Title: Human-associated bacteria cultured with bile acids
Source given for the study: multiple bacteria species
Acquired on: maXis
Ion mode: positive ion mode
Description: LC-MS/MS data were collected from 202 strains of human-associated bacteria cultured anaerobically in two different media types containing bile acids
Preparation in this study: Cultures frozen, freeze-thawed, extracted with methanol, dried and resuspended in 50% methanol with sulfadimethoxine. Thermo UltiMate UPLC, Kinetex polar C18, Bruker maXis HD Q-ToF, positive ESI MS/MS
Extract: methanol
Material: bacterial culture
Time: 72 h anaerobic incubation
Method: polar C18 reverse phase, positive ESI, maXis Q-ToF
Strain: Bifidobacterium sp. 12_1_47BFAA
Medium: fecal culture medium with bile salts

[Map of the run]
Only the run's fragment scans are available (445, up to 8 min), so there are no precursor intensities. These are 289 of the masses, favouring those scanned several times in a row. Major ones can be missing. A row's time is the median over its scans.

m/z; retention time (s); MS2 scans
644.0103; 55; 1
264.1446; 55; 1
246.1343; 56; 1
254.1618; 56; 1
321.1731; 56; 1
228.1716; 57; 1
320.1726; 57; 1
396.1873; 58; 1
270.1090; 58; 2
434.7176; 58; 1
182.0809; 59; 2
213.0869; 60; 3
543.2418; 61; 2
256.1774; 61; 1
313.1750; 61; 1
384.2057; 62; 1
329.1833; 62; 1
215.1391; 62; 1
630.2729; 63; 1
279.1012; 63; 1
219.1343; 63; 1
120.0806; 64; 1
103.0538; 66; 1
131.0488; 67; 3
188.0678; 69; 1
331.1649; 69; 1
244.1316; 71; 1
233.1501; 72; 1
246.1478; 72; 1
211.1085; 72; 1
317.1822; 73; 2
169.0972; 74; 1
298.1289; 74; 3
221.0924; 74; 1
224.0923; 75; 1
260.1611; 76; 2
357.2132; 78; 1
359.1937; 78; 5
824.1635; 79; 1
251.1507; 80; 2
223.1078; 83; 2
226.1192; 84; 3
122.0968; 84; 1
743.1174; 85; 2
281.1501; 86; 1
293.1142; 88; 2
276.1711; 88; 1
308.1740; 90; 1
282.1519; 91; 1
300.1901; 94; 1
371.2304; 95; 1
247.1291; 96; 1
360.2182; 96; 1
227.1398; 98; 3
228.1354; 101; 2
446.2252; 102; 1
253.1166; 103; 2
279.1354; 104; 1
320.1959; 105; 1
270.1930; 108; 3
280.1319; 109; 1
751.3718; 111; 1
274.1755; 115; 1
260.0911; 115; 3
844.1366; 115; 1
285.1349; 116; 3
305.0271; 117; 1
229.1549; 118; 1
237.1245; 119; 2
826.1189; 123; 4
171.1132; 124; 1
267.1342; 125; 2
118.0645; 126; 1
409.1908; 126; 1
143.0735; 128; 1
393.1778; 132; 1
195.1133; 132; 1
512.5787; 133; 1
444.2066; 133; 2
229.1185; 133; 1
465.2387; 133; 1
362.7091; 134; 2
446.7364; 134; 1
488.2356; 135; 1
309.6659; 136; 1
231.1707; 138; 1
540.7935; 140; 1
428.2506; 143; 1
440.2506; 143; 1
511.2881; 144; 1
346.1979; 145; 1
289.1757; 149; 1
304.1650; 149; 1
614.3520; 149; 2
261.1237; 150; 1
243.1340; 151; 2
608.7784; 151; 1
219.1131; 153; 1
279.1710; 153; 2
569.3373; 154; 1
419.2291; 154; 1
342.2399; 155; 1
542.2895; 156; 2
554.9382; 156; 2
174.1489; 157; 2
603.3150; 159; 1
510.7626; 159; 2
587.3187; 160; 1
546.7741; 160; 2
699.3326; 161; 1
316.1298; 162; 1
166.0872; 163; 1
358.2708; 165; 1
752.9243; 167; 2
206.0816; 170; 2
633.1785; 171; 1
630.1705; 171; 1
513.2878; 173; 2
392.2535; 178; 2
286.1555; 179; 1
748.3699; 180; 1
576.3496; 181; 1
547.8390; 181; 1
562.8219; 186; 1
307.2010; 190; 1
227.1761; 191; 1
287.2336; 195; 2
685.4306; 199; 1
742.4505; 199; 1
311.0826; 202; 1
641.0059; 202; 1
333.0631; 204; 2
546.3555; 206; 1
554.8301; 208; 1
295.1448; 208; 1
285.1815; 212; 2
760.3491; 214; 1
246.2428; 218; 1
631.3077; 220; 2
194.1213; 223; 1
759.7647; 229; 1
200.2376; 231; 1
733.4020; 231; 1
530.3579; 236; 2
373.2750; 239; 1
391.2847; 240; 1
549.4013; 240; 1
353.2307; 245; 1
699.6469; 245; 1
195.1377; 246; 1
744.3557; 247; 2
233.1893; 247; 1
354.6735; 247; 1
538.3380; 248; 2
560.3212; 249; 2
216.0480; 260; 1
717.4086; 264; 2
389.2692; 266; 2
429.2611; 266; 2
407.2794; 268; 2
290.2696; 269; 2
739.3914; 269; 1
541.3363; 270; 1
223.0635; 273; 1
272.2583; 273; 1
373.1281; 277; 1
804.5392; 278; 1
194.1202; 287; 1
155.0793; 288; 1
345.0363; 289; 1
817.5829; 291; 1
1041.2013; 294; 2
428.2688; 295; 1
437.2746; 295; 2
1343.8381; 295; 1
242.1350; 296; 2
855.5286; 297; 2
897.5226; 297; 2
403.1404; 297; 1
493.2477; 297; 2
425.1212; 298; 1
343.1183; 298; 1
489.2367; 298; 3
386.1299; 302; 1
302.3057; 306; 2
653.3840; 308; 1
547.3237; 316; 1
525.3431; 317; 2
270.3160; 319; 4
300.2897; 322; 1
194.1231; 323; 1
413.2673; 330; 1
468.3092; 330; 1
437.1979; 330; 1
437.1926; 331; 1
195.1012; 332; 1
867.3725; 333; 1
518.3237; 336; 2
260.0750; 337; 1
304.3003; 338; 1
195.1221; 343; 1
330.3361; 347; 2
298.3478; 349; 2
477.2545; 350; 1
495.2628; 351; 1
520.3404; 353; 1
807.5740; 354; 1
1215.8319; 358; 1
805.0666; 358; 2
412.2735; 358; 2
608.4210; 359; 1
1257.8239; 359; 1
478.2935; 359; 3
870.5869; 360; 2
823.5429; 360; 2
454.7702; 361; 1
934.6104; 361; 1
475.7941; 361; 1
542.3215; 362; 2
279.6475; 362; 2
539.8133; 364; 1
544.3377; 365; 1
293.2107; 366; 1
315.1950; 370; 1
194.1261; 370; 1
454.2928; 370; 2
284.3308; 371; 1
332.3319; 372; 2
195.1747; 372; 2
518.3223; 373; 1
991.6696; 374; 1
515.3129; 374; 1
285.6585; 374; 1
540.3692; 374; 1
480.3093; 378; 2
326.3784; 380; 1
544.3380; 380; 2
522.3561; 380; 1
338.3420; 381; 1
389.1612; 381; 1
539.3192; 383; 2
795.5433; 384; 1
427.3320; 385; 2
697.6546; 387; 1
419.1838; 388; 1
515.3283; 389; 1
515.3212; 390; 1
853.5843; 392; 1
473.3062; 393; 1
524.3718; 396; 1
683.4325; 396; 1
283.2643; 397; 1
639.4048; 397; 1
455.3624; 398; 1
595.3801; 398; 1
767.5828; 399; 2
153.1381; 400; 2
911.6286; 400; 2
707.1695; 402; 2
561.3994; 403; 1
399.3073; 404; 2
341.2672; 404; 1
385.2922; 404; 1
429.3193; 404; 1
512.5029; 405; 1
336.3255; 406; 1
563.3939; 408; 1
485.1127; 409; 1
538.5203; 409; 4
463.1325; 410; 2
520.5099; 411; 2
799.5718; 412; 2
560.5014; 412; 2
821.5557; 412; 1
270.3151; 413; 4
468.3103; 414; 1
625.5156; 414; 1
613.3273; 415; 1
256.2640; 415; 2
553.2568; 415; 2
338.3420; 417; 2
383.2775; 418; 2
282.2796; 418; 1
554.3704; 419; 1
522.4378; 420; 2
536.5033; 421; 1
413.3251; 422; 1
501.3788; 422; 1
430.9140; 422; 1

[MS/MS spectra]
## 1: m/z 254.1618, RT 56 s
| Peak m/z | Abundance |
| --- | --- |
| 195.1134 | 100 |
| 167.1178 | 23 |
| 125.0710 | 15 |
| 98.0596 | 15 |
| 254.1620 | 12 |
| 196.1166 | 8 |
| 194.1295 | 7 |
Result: [M+H]+ of C11H19N5O2; a weak lead is Verpacamide A, NC(N)=NCCCC1NC(=O)C2CCCN2C1=O or something close to it. Estimated probability 0.67. Class: Carboxylic acids and derivatives.
Peak formulas, by exact mass: m/z 254.1620 C11H20N5O2+ precursor; m/z 195.1134 C10H15N2O2+ (loss of CH5N3); m/z 194.1295 C10H16N3O+ (loss of CH4N2O); m/z 167.1178 C9H15N2O+ (loss of C2H5N3O); m/z 125.0710 C6H9N2O+ (loss of C5H11N3O); m/z 98.0596 C5H8NO+ (loss of C6H12N4O)

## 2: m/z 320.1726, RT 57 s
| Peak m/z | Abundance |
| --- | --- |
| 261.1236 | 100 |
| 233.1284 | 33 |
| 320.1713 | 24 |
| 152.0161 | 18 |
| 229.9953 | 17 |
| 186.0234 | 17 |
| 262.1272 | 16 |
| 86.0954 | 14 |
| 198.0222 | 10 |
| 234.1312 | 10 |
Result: [M+H]+ of C15H21N5O3; a weak lead is N=C(N)NCCCC1NC(=O)C(Cc2ccc(O)cc2)NC1=O or something close to it. Estimated probability 0.61.
Peak formulas, by exact mass: m/z 320.1713 C15H22N5O3+ precursor; m/z 261.1236 C14H17N2O3+ (loss of CH5N3); m/z 233.1284 C13H17N2O2+ (loss of C2H5N3O); m/z 86.0954 C5H12N+

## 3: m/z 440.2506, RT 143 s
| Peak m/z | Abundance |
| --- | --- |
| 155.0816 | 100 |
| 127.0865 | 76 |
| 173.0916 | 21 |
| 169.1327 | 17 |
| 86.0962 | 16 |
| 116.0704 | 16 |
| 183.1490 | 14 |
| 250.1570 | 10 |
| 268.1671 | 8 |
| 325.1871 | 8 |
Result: [M+H]+ of C20H33N5O6; a weak lead is CC(C)CC(NC(=O)C1CCCN1C(=O)CN)C(=O)NCC(=O)N1CCCC1C(=O)O or something close to it. Estimated probability 0.51. Class: Polypeptides.
Ranked candidates for C20H33N5O6 [M+H]+: CC(C)CC(NC(=O)C1CCCN1C(=O)CN)C(=O)NCC(=O)N1CCCC1C(=O)O (0.39); CCC(C)C(NC(=O)C1CCCN1C(=O)CN)C(=O)NCC(=O)N1CCCC1C(=O)O (0.15); not listed (0.46)
Peak formulas, by exact mass: m/z 325.1871 C15H25N4O4+ (loss of C5H9NO2); m/z 250.1570 C15H22O3+•; m/z 183.1490 C10H19N2O+; m/z 173.0916 C7H13N2O3+; m/z 169.1327 C9H17N2O+; m/z 155.0816 C7H11N2O2+; m/z 127.0865 C6H11N2O+; m/z 116.0704 C5H10NO2+; m/z 86.0962 C5H12N+

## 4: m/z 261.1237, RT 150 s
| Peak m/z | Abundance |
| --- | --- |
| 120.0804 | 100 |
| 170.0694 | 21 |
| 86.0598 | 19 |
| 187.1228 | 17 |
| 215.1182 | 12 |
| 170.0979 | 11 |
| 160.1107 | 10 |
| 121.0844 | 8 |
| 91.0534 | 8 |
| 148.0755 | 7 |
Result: [M+H]+ of C14H16N2O3; best candidate, uncertain: cyclo(Phe-4-Hyp), O=C1C(Cc2ccccc2)N=C(O)C2CC(O)CN12. Estimated probability 0.54. Class: Carboxylic acids and derivatives.
Ranked candidates for C14H16N2O3 [M+H]+: cyclo(Phe-4-Hyp), O=C1C(Cc2ccccc2)N=C(O)C2CC(O)CN12 (0.54); cyclo(-L-Phe-D-6-Hyp), O=C1C(Cc2ccccc2)N=C(O)C2(O)CCCN12 (0.12); 3S-hydroxylcyclo(S-Pro-S-Phe), O=C1NC(Cc2ccccc2)C(=O)N2C(O)CCC12 (0.07); O=C1NC(Cc2ccccc2)C(=O)N2CCC(O)C12 (0.04); not listed (0.23)
Peak formulas, by exact mass: m/z 215.1182 C13H15N2O+ (loss of CH2O2); m/z 187.1228 C12H15N2+ (loss of C2H2O3); m/z 170.0694 C7H10N2O3+•; m/z 148.0755 C9H10NO+ (loss of C5H7NO2); m/z 120.0804 C8H10N+ (loss of C6H7NO3); m/z 91.0534 C7H7+ (loss of C7H10N2O3); m/z 86.0598 C4H8NO+ (loss of C10H9NO2)

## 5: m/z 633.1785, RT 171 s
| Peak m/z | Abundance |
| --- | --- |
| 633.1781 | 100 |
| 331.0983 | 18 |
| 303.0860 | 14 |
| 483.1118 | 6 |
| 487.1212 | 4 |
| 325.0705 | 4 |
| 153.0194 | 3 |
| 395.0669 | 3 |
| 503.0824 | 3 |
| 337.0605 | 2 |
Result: Likely Hesperidin, COc1ccc(C2CC(=O)c3c(O)cc(OC4OC(COC5OC(C)C(O)C(O)C5O)C(O)C(O)C4O)cc3O2)cc1O or a close isomer (C28H34O15, [M+Na]+). Estimated probability 0.89. Class: Flavonoids.
Ranked candidates for C28H34O15 [M+Na]+: Hesperidin, COc1ccc(C2CC(=O)c3c(O)cc(OC4OC(COC5OC(C)C(O)C(O)C5O)C(O)C(O)C4O)cc3O2)cc1O (0.30); Neohesperidin, COc1ccc(C2CC(=O)c3c(O)cc(OC4OC(CO)C(O)C(O)C4OC4OC(C)C(O)C(O)C4O)cc3O2)cc1O (0.10); COc1cc(C2CC(=O)c3c(O)cc(OC4OC(CO)C(O)C(O)C4OC4OC(C)C(O)C(O)C4O)cc3O2)ccc1O (0.04); not listed (0.56)
Peak formulas, by exact mass: m/z 633.1781 C28H34NaO15+ precursor; m/z 503.0824 C21H20NaO13+ (loss of C7H14O2); m/z 487.1212 C22H24NaO11+ (loss of C6H10O4); m/z 325.0705 C18H13O6+; m/z 303.0860 C16H15O6+

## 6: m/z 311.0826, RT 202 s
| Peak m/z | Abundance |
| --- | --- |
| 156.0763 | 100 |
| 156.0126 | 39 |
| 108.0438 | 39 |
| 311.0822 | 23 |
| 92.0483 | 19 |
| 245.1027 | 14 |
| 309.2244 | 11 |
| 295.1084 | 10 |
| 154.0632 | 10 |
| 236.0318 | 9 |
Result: [M+H]+ of C12H14N4O4S, probably Sulfadimethoxine, COc1cc(NS(=O)(=O)c2ccc(N)cc2)nc(OC)n1. Estimated probability 0.75. Class: Benzene and substituted derivatives.
Ranked candidates for C12H14N4O4S [M+H]+: Sulfadimethoxine, COc1cc(NS(=O)(=O)c2ccc(N)cc2)nc(OC)n1 (0.75); sulphamoprine, COc1cc(OC)nc(NS(=O)(=O)c2ccc(N)cc2)n1 (0.09); Sulfadoxine, COc1ncnc(NS(=O)(=O)c2ccc(N)cc2)c1OC (0.05); not listed (0.11)
Peak formulas, by exact mass: m/z 311.0822 C12H15N4O4S+ precursor; m/z 245.1027 C12H13N4O2+ (loss of H2O2S); m/z 156.0763 C6H10N3O2+ (loss of C6H5NO2S); m/z 108.0438 C6H6NO+

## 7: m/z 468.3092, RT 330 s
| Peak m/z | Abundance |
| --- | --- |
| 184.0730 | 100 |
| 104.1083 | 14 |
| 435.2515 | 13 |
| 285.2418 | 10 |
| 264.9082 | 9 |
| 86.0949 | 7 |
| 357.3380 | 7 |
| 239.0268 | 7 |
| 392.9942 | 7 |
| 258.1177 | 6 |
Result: Lipid: LPC 14:0 (C22H46NO7P, [M+H]+).
Peak formulas, by exact mass: m/z 285.2418 C17H33O3+ (loss of C5H14NO4P); m/z 184.0730 C5H15NO4P+

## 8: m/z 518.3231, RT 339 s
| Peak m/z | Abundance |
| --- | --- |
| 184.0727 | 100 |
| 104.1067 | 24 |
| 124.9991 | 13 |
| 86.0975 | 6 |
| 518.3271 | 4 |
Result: Fragments are those of a lysophosphatidylcholine. Mass fits LPC 18:3, C26H48NO7P, as [M+H]+. The chain is known only by its carbons and double bonds.
Peak formulas, by exact mass: m/z 518.3271 C26H49NO7P+ precursor; m/z 184.0727 C5H15NO4P+; m/z 124.9991 C2H6O4P+; m/z 104.1067 C5H14NO+

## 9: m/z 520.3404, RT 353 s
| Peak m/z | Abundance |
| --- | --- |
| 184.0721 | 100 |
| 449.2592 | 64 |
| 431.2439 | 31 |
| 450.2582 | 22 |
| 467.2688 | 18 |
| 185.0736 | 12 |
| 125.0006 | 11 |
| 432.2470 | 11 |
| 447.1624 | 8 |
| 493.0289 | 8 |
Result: A weak lead: LPC 18:2, C26H50NO7P, [M+H]+. Estimated probability 0.52.
Peak formulas, by exact mass: m/z 431.2439 C21H38NO6P+•; m/z 125.0006 C2H6O4P+

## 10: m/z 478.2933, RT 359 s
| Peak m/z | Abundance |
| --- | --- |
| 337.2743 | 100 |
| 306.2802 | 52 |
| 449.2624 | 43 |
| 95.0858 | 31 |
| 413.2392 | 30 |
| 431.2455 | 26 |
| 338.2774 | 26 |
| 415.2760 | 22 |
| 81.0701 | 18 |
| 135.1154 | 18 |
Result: lysophosphatidylethanolamine; LPE 18:2; C23H44NO7P; [M+H]+. The chain is known only by its carbons and double bonds.
Peak formulas, by exact mass: m/z 431.2455 C21H38NO6P+•; m/z 337.2743 C21H37O3+ (loss of C2H8NO4P); m/z 306.2802 C20H36NO+ (loss of C3H9O6P); m/z 95.0858 C7H11+; m/z 81.0701 C6H9+

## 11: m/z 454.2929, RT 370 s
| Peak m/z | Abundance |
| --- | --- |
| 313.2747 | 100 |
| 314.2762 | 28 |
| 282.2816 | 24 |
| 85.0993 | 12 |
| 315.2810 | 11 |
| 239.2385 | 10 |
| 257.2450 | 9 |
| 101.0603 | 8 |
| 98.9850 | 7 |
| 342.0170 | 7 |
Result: LPE 16:0, C21H44NO7P, [M+H]+; lysophosphatidylethanolamine by its class-specific fragments. Branching and the place of the chain on the backbone are not determined.
Peak formulas, by exact mass: m/z 313.2747 C19H37O3+ (loss of C2H8NO4P); m/z 101.0603 C5H9O2+; m/z 98.9850 H4O4P+

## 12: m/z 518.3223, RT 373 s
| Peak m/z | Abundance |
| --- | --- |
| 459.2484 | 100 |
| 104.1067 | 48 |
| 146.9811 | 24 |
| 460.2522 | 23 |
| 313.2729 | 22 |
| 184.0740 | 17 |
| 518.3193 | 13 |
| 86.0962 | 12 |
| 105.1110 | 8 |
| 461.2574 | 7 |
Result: Tentative: LPC 16:0 (C24H50NO7P, [M+Na]+). Class: lysophosphatidylcholine.
Peak formulas, by exact mass: m/z 518.3193 C24H50NNaO7P+ precursor; m/z 459.2484 C21H41NaO7P+ (loss of C3H9N); m/z 313.2729 C19H37O3+; m/z 146.9811 C2H5NaO4P+; m/z 104.1067 C5H14NO+; m/z 86.0962 C5H12N+

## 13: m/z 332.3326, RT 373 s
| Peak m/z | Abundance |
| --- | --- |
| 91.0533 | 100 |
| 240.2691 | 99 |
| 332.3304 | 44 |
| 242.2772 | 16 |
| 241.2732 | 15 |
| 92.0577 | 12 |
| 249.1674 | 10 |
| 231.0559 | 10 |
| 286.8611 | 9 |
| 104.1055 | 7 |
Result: Likely Benzyl-dimethyl-tetradecylammonium, CCCCCCCCCCCCCC[N+](C)(C)Cc1ccccc1 or a close isomer (C23H42N, [M]+). Estimated probability 0.83. Class: Benzene and substituted derivatives. A better scan would help confirm this.
Ranked candidates for C23H42N [M]+: Benzyl-dimethyl-tetradecylammonium, CCCCCCCCCCCCCC[N+](C)(C)Cc1ccccc1 (0.35); benzyl-dodecyl-methyl-propylazanium, CCCCCCCCCCCC[N+](C)(CCC)Cc1ccccc1 (0.03); not listed (0.62)
Peak formulas, by exact mass: m/z 332.3304 C23H42N+ precursor; m/z 240.2691 C16H34N+ (loss of C7H8); m/z 91.0533 C7H7+

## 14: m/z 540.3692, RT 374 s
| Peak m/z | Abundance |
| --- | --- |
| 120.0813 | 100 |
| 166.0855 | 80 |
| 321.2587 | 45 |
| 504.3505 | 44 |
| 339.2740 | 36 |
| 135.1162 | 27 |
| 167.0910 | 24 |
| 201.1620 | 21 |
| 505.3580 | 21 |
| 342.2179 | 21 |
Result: Likely Phe-DCA, CC(CCC(=O)NC(Cc1ccccc1)C(=O)O)C1CCC2C3CCC4CC(O)CCC4(C)C3CC(O)C12C or a close isomer (C33H49NO5, [M+H]+).

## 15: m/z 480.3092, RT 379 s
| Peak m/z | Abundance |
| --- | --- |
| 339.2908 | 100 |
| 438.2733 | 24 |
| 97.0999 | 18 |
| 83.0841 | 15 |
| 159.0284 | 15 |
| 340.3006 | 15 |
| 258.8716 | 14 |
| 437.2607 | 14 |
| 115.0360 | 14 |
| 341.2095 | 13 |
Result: Fragments are those of a lysophosphatidylethanolamine. Mass fits LPE 18:1, C23H46NO7P, as [M+H]+.
Peak formulas, by exact mass: m/z 341.2095 C15H34O6P+ (loss of C8H13NO); m/z 339.2908 C21H39O3+ (loss of C2H8NO4P)

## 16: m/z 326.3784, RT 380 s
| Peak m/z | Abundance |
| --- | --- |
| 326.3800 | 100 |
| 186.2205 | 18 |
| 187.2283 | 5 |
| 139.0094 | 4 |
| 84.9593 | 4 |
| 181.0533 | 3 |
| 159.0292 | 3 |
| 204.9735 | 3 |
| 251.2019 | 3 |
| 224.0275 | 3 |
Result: [M]+ of C22H48N; a weak lead is Didecyl-dimethylammonium, CCCCCCCCCC[N+](C)(C)CCCCCCCCCC or something close to it.

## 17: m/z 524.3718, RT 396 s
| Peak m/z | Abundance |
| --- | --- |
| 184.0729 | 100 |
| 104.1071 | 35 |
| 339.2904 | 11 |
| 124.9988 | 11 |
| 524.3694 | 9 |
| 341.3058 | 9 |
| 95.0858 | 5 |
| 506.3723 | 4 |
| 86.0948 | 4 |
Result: Lipid: LPC 18:0 (C26H54NO7P, [M+H]+).
Peak formulas, by exact mass: m/z 524.3694 C26H55NO7P+ precursor; m/z 341.3058 C21H41O3+ (loss of C5H14NO4P); m/z 339.2904 C21H39O3+; m/z 184.0729 C5H15NO4P+; m/z 124.9988 C2H6O4P+; m/z 104.1071 C5H14NO+; m/z 95.0858 C7H11+

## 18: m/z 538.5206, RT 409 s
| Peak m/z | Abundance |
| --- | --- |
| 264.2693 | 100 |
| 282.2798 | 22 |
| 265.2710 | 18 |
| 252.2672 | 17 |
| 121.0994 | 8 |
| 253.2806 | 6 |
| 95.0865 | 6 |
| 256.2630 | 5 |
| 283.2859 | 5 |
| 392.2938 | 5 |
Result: [M+H]+ of Cer 18:1;O2/16:0, C34H67NO3 (rule-based lipid annotation). Double-bond positions are not determined.
Peak formulas, by exact mass: m/z 282.2798 C18H36NO+; m/z 264.2693 C18H34N+; m/z 256.2630 C16H34NO+; m/z 252.2672 C17H34N+

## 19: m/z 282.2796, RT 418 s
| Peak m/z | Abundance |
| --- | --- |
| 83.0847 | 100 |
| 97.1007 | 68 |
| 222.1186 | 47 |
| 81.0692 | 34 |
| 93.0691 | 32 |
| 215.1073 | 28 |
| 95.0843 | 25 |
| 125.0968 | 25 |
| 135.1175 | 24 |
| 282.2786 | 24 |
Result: A weak lead: FA 18:1 amide, C18H35NO, [M+H]+. Estimated probability 0.53.
Peak formulas, by exact mass: m/z 282.2786 C18H36NO+ precursor; m/z 135.1175 C10H15+; m/z 125.0968 C8H13O+ (loss of C10H23N); m/z 97.1007 C7H13+ (loss of C11H23NO); m/z 93.0691 C7H9+; m/z 83.0847 C6H11+ (loss of C12H25NO); m/z 81.0692 C6H9+

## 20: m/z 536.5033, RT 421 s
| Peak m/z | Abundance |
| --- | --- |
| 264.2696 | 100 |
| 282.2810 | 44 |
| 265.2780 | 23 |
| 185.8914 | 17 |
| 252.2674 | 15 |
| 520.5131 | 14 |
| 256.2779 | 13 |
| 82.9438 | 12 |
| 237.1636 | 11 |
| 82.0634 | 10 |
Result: Cer 18:1;O2/16:1, C34H65NO3, [M+H]+; ceramide by its class-specific fragments. Double-bond positions are not determined.
Peak formulas, by exact mass: m/z 264.2696 C18H34N+; m/z 252.2674 C17H34N+

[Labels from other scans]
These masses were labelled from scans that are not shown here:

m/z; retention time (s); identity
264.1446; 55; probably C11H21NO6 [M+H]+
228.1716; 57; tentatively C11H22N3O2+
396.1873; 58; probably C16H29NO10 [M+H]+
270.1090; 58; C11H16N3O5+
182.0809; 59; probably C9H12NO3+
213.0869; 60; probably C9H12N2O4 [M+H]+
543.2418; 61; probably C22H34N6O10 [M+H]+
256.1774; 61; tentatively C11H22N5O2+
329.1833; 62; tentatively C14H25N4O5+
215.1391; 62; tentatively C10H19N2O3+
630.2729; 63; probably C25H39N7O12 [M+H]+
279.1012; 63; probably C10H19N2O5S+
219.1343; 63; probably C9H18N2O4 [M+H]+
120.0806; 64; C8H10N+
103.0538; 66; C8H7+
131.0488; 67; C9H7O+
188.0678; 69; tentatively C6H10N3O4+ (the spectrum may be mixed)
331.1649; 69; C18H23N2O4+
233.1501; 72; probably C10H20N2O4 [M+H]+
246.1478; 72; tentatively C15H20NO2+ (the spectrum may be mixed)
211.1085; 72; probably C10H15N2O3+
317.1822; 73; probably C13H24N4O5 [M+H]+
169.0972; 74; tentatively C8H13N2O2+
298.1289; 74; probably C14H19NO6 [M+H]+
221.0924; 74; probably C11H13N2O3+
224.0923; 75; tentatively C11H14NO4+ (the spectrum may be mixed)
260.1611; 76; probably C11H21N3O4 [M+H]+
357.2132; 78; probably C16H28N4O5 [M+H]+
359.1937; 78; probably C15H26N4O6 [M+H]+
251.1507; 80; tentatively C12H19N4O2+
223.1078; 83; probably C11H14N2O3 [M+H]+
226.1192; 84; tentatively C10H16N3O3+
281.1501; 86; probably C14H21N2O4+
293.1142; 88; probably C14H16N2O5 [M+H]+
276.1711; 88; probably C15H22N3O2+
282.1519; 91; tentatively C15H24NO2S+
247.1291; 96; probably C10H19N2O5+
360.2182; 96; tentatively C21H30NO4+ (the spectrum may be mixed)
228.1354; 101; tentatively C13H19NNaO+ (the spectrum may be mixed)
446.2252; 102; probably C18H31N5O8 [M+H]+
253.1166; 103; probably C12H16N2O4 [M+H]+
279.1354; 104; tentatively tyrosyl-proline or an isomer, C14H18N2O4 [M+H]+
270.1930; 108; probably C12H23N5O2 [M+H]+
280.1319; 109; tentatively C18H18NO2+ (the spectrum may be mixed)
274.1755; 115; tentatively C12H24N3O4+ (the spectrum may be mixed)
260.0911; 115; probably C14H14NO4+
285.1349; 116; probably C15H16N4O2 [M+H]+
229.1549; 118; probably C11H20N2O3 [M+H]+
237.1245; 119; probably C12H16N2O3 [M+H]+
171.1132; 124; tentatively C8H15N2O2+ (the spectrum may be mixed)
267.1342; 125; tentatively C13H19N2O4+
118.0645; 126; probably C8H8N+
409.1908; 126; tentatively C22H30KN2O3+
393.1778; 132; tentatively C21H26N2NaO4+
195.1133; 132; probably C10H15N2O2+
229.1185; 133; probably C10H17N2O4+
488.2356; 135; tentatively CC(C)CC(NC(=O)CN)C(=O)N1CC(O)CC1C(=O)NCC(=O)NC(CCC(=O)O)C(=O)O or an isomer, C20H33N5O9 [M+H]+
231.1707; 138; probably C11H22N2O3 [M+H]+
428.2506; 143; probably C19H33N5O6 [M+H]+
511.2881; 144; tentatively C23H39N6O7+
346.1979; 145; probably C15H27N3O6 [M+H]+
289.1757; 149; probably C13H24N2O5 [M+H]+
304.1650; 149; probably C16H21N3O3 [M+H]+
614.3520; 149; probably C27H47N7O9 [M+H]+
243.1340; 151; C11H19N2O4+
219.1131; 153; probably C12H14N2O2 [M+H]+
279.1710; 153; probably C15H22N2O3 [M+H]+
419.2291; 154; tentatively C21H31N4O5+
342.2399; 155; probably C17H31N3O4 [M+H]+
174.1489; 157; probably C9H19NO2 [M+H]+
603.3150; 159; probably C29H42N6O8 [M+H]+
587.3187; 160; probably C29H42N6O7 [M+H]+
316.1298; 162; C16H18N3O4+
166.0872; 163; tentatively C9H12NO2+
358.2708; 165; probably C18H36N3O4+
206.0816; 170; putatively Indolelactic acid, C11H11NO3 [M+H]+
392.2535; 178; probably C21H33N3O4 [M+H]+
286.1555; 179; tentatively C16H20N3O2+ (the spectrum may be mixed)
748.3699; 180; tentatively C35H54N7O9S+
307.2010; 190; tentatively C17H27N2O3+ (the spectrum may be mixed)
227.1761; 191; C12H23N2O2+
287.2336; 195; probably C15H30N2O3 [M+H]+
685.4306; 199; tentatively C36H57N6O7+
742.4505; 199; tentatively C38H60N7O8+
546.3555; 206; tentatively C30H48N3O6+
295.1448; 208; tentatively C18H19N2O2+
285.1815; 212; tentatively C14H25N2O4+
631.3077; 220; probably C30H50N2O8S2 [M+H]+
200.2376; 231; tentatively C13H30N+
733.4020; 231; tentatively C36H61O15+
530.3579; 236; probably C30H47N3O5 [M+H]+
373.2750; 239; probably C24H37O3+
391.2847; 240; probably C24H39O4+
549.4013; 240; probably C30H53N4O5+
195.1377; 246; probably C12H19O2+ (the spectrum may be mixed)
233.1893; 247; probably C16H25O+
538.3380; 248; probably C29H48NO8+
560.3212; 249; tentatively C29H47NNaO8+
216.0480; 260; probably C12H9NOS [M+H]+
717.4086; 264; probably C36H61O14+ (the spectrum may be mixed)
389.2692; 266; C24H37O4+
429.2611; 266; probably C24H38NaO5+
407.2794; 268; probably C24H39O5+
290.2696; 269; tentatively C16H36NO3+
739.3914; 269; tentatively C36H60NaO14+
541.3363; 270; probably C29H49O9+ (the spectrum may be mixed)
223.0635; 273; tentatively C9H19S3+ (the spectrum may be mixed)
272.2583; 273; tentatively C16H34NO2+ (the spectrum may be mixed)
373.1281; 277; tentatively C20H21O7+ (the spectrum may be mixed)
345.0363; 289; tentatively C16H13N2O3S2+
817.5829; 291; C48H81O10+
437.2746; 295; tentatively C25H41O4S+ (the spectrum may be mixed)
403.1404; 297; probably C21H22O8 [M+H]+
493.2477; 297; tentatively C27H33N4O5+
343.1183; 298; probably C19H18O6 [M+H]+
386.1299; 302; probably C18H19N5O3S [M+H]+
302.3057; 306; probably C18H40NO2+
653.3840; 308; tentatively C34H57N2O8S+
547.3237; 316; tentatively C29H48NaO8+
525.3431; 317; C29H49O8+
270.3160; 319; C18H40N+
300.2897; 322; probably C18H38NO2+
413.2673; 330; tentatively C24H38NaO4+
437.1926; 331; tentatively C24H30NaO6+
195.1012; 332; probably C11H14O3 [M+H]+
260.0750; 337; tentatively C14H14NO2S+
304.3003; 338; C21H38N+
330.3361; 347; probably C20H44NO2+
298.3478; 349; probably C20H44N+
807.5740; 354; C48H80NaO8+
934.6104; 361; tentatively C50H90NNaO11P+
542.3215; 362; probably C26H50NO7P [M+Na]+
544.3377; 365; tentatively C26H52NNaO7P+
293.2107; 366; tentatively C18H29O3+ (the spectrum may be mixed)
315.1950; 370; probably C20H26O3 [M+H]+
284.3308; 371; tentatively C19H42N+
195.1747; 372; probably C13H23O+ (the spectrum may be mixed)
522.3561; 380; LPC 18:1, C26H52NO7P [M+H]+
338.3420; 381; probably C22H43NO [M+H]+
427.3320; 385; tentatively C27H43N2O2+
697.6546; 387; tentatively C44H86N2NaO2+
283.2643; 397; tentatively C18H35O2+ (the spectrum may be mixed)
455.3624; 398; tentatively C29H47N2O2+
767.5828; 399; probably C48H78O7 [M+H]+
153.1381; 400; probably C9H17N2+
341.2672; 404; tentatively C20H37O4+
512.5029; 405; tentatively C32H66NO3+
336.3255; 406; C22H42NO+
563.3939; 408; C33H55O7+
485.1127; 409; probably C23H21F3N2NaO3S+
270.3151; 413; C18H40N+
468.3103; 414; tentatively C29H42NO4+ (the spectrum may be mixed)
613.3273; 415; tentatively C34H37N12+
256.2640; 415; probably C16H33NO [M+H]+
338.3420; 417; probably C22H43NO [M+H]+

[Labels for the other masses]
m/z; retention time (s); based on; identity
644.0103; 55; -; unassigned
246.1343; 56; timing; probably [M+H-H2O]+ of the molecule that gives 264.1446 (C11H21NO6)
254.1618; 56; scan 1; tentatively Verpacamide A or an isomer, C11H19N5O2 [M+H]+
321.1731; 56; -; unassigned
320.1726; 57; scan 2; tentatively N=C(N)NCCCC1NC(=O)C(Cc2ccc(O)cc2)NC1=O or an isomer, C15H21N5O3 [M+H]+
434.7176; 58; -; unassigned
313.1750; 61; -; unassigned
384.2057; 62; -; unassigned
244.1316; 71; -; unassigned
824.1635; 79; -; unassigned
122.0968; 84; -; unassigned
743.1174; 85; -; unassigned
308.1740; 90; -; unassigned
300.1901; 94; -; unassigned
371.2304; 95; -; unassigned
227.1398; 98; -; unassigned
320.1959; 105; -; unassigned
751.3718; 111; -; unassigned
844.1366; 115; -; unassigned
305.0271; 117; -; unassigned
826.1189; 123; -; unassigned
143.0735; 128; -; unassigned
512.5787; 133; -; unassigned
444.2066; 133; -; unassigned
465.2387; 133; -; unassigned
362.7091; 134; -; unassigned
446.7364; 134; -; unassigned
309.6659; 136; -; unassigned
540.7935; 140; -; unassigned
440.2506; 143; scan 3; tentatively CC(C)CC(NC(=O)C1CCCN1C(=O)CN)C(=O)NCC(=O)N1CCCC1C(=O)O or an isomer, C20H33N5O6 [M+H]+
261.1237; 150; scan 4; tentatively cyclo(Phe-4-Hyp), C14H16N2O3 [M+H]+
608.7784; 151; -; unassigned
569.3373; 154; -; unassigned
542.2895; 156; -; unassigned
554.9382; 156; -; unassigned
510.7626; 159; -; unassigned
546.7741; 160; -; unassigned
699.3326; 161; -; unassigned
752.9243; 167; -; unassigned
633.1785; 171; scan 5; likely Hesperidin or an isomer, C28H34O15 [M+Na]+
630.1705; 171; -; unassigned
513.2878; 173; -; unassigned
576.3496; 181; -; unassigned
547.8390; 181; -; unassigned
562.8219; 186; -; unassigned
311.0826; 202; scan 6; likely Sulfadimethoxine, C12H14N4O4S [M+H]+, often an added standard
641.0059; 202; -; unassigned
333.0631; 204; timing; probably [M+Na]+ of the molecule that gives 311.0826 (likely Sulfadimethoxine), often an added standard
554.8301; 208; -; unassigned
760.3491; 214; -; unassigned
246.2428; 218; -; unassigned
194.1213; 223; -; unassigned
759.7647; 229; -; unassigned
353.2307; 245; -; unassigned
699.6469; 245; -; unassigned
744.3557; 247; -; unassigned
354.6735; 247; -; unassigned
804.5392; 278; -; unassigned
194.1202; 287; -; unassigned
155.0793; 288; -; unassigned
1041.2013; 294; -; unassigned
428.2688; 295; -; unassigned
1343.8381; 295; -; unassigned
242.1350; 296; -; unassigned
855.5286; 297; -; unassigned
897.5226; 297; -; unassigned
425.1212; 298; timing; probably [M+Na]+ of the molecule that gives 403.1404 (C21H22O8)
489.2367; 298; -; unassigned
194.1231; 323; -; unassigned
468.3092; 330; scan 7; LPC 14:0, C22H46NO7P [M+H]+
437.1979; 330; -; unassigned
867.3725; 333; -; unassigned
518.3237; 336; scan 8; LPC 18:3, C26H48NO7P [M+H]+
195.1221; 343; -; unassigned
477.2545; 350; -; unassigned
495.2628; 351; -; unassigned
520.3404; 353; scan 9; tentatively LPC 18:2, C26H50NO7P [M+H]+
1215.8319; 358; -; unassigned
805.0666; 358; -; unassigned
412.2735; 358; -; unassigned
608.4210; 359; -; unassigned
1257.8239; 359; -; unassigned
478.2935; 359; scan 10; LPE 18:2, C23H44NO7P [M+H]+
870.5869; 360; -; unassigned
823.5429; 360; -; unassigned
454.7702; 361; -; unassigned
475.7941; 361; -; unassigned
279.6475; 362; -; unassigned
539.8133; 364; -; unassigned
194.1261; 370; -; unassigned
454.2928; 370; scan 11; LPE 16:0, C21H44NO7P [M+H]+
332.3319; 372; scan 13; likely Benzyl-dimethyl-tetradecylammonium or an isomer, C23H42N [M]+, usually a lab contaminant
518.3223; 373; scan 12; tentatively LPC 16:0 or an isomer, C24H50NO7P [M+Na]+
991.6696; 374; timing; probably [2M+H]+ of the molecule that gives 518.3223 (tentatively LPC 16:0 or an isomer)
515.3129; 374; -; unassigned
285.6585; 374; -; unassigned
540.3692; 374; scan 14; likely Phe-DCA or an isomer, C33H49NO5 [M+H]+
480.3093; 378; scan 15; LPE 18:1, C23H46NO7P [M+H]+
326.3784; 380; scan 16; tentatively Didecyl-dimethylammonium or an isomer, C22H48N [M]+, usually a lab contaminant
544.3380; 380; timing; probably [M+Na]+ of the molecule that gives 522.3561 (LPC 18:1)
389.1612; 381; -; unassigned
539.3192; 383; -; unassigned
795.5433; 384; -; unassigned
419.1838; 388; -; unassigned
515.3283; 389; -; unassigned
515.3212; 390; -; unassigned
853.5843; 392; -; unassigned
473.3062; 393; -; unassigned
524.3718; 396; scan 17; LPC 18:0, C26H54NO7P [M+H]+
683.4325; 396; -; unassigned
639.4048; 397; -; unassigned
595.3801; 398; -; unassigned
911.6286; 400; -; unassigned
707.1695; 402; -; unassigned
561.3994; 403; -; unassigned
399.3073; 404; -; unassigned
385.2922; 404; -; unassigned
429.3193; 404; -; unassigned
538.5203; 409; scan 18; Cer 18:1;O2/16:0, C34H67NO3 [M+H]+
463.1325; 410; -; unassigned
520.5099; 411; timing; probably [M+H-H2O]+ of the molecule that gives 538.5203 (Cer 18:1;O2/16:0)
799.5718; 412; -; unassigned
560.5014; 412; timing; probably [M+Na]+ of the molecule that gives 538.5203 (Cer 18:1;O2/16:0)
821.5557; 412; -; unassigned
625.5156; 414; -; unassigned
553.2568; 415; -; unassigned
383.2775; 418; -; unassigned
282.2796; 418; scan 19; tentatively FA 18:1 amide, C18H35NO [M+H]+, usually a lab contaminant
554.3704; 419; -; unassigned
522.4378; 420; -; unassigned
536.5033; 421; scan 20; Cer 18:1;O2/16:1, C34H65NO3 [M+H]+
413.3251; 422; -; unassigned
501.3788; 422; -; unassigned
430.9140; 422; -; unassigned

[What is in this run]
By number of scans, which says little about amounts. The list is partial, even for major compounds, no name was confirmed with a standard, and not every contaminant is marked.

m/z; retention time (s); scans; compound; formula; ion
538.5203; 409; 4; Cer 18:1;O2/16:0; C34H67NO3; [M+H]+
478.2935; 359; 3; LPE 18:2; C23H44NO7P; [M+H]+
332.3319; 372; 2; likely Benzyl-dimethyl-tetradecylammonium or an isomer, usually a lab contaminant; C23H42N; [M]+
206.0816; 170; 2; putatively Indolelactic acid; C11H11NO3; [M+H]+
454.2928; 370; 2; LPE 16:0; C21H44NO7P; [M+H]+
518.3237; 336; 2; LPC 18:3; C26H48NO7P; [M+H]+
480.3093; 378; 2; LPE 18:1; C23H46NO7P; [M+H]+
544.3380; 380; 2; LPC 18:1; C26H52NO7P; probably [M+Na]+
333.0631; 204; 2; likely Sulfadimethoxine, often an added standard; C12H14N4O4S; probably [M+Na]+
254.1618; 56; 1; tentatively Verpacamide A or an isomer; C11H19N5O2; [M+H]+
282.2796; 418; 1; tentatively FA 18:1 amide, usually a lab contaminant; C18H35NO; [M+H]+
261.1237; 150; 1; tentatively cyclo(Phe-4-Hyp); C14H16N2O3; [M+H]+
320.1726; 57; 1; tentatively N=C(N)NCCCC1NC(=O)C(Cc2ccc(O)cc2)NC1=O or an isomer; C15H21N5O3; [M+H]+
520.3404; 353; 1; tentatively LPC 18:2; C26H50NO7P; [M+H]+
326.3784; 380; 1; tentatively Didecyl-dimethylammonium or an isomer, usually a lab contaminant; C22H48N; [M]+
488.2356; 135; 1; tentatively CC(C)CC(NC(=O)CN)C(=O)N1CC(O)CC1C(=O)NCC(=O)NC(CCC(=O)O)C(=O)O or an isomer; C20H33N5O9; [M+H]+
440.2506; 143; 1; tentatively CC(C)CC(NC(=O)C1CCCN1C(=O)CN)C(=O)NCC(=O)N1CCCC1C(=O)O or an isomer; C20H33N5O6; [M+H]+
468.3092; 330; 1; LPC 14:0; C22H46NO7P; [M+H]+
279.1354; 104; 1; tentatively tyrosyl-proline or an isomer; C14H18N2O4; [M+H]+
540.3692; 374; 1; likely Phe-DCA or an isomer; C33H49NO5; [M+H]+
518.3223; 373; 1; tentatively LPC 16:0 or an isomer; C24H50NO7P; [M+Na]+
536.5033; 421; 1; Cer 18:1;O2/16:1; C34H65NO3; [M+H]+
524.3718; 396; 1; LPC 18:0; C26H54NO7P; [M+H]+
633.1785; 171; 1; likely Hesperidin or an isomer; C28H34O15; [M+Na]+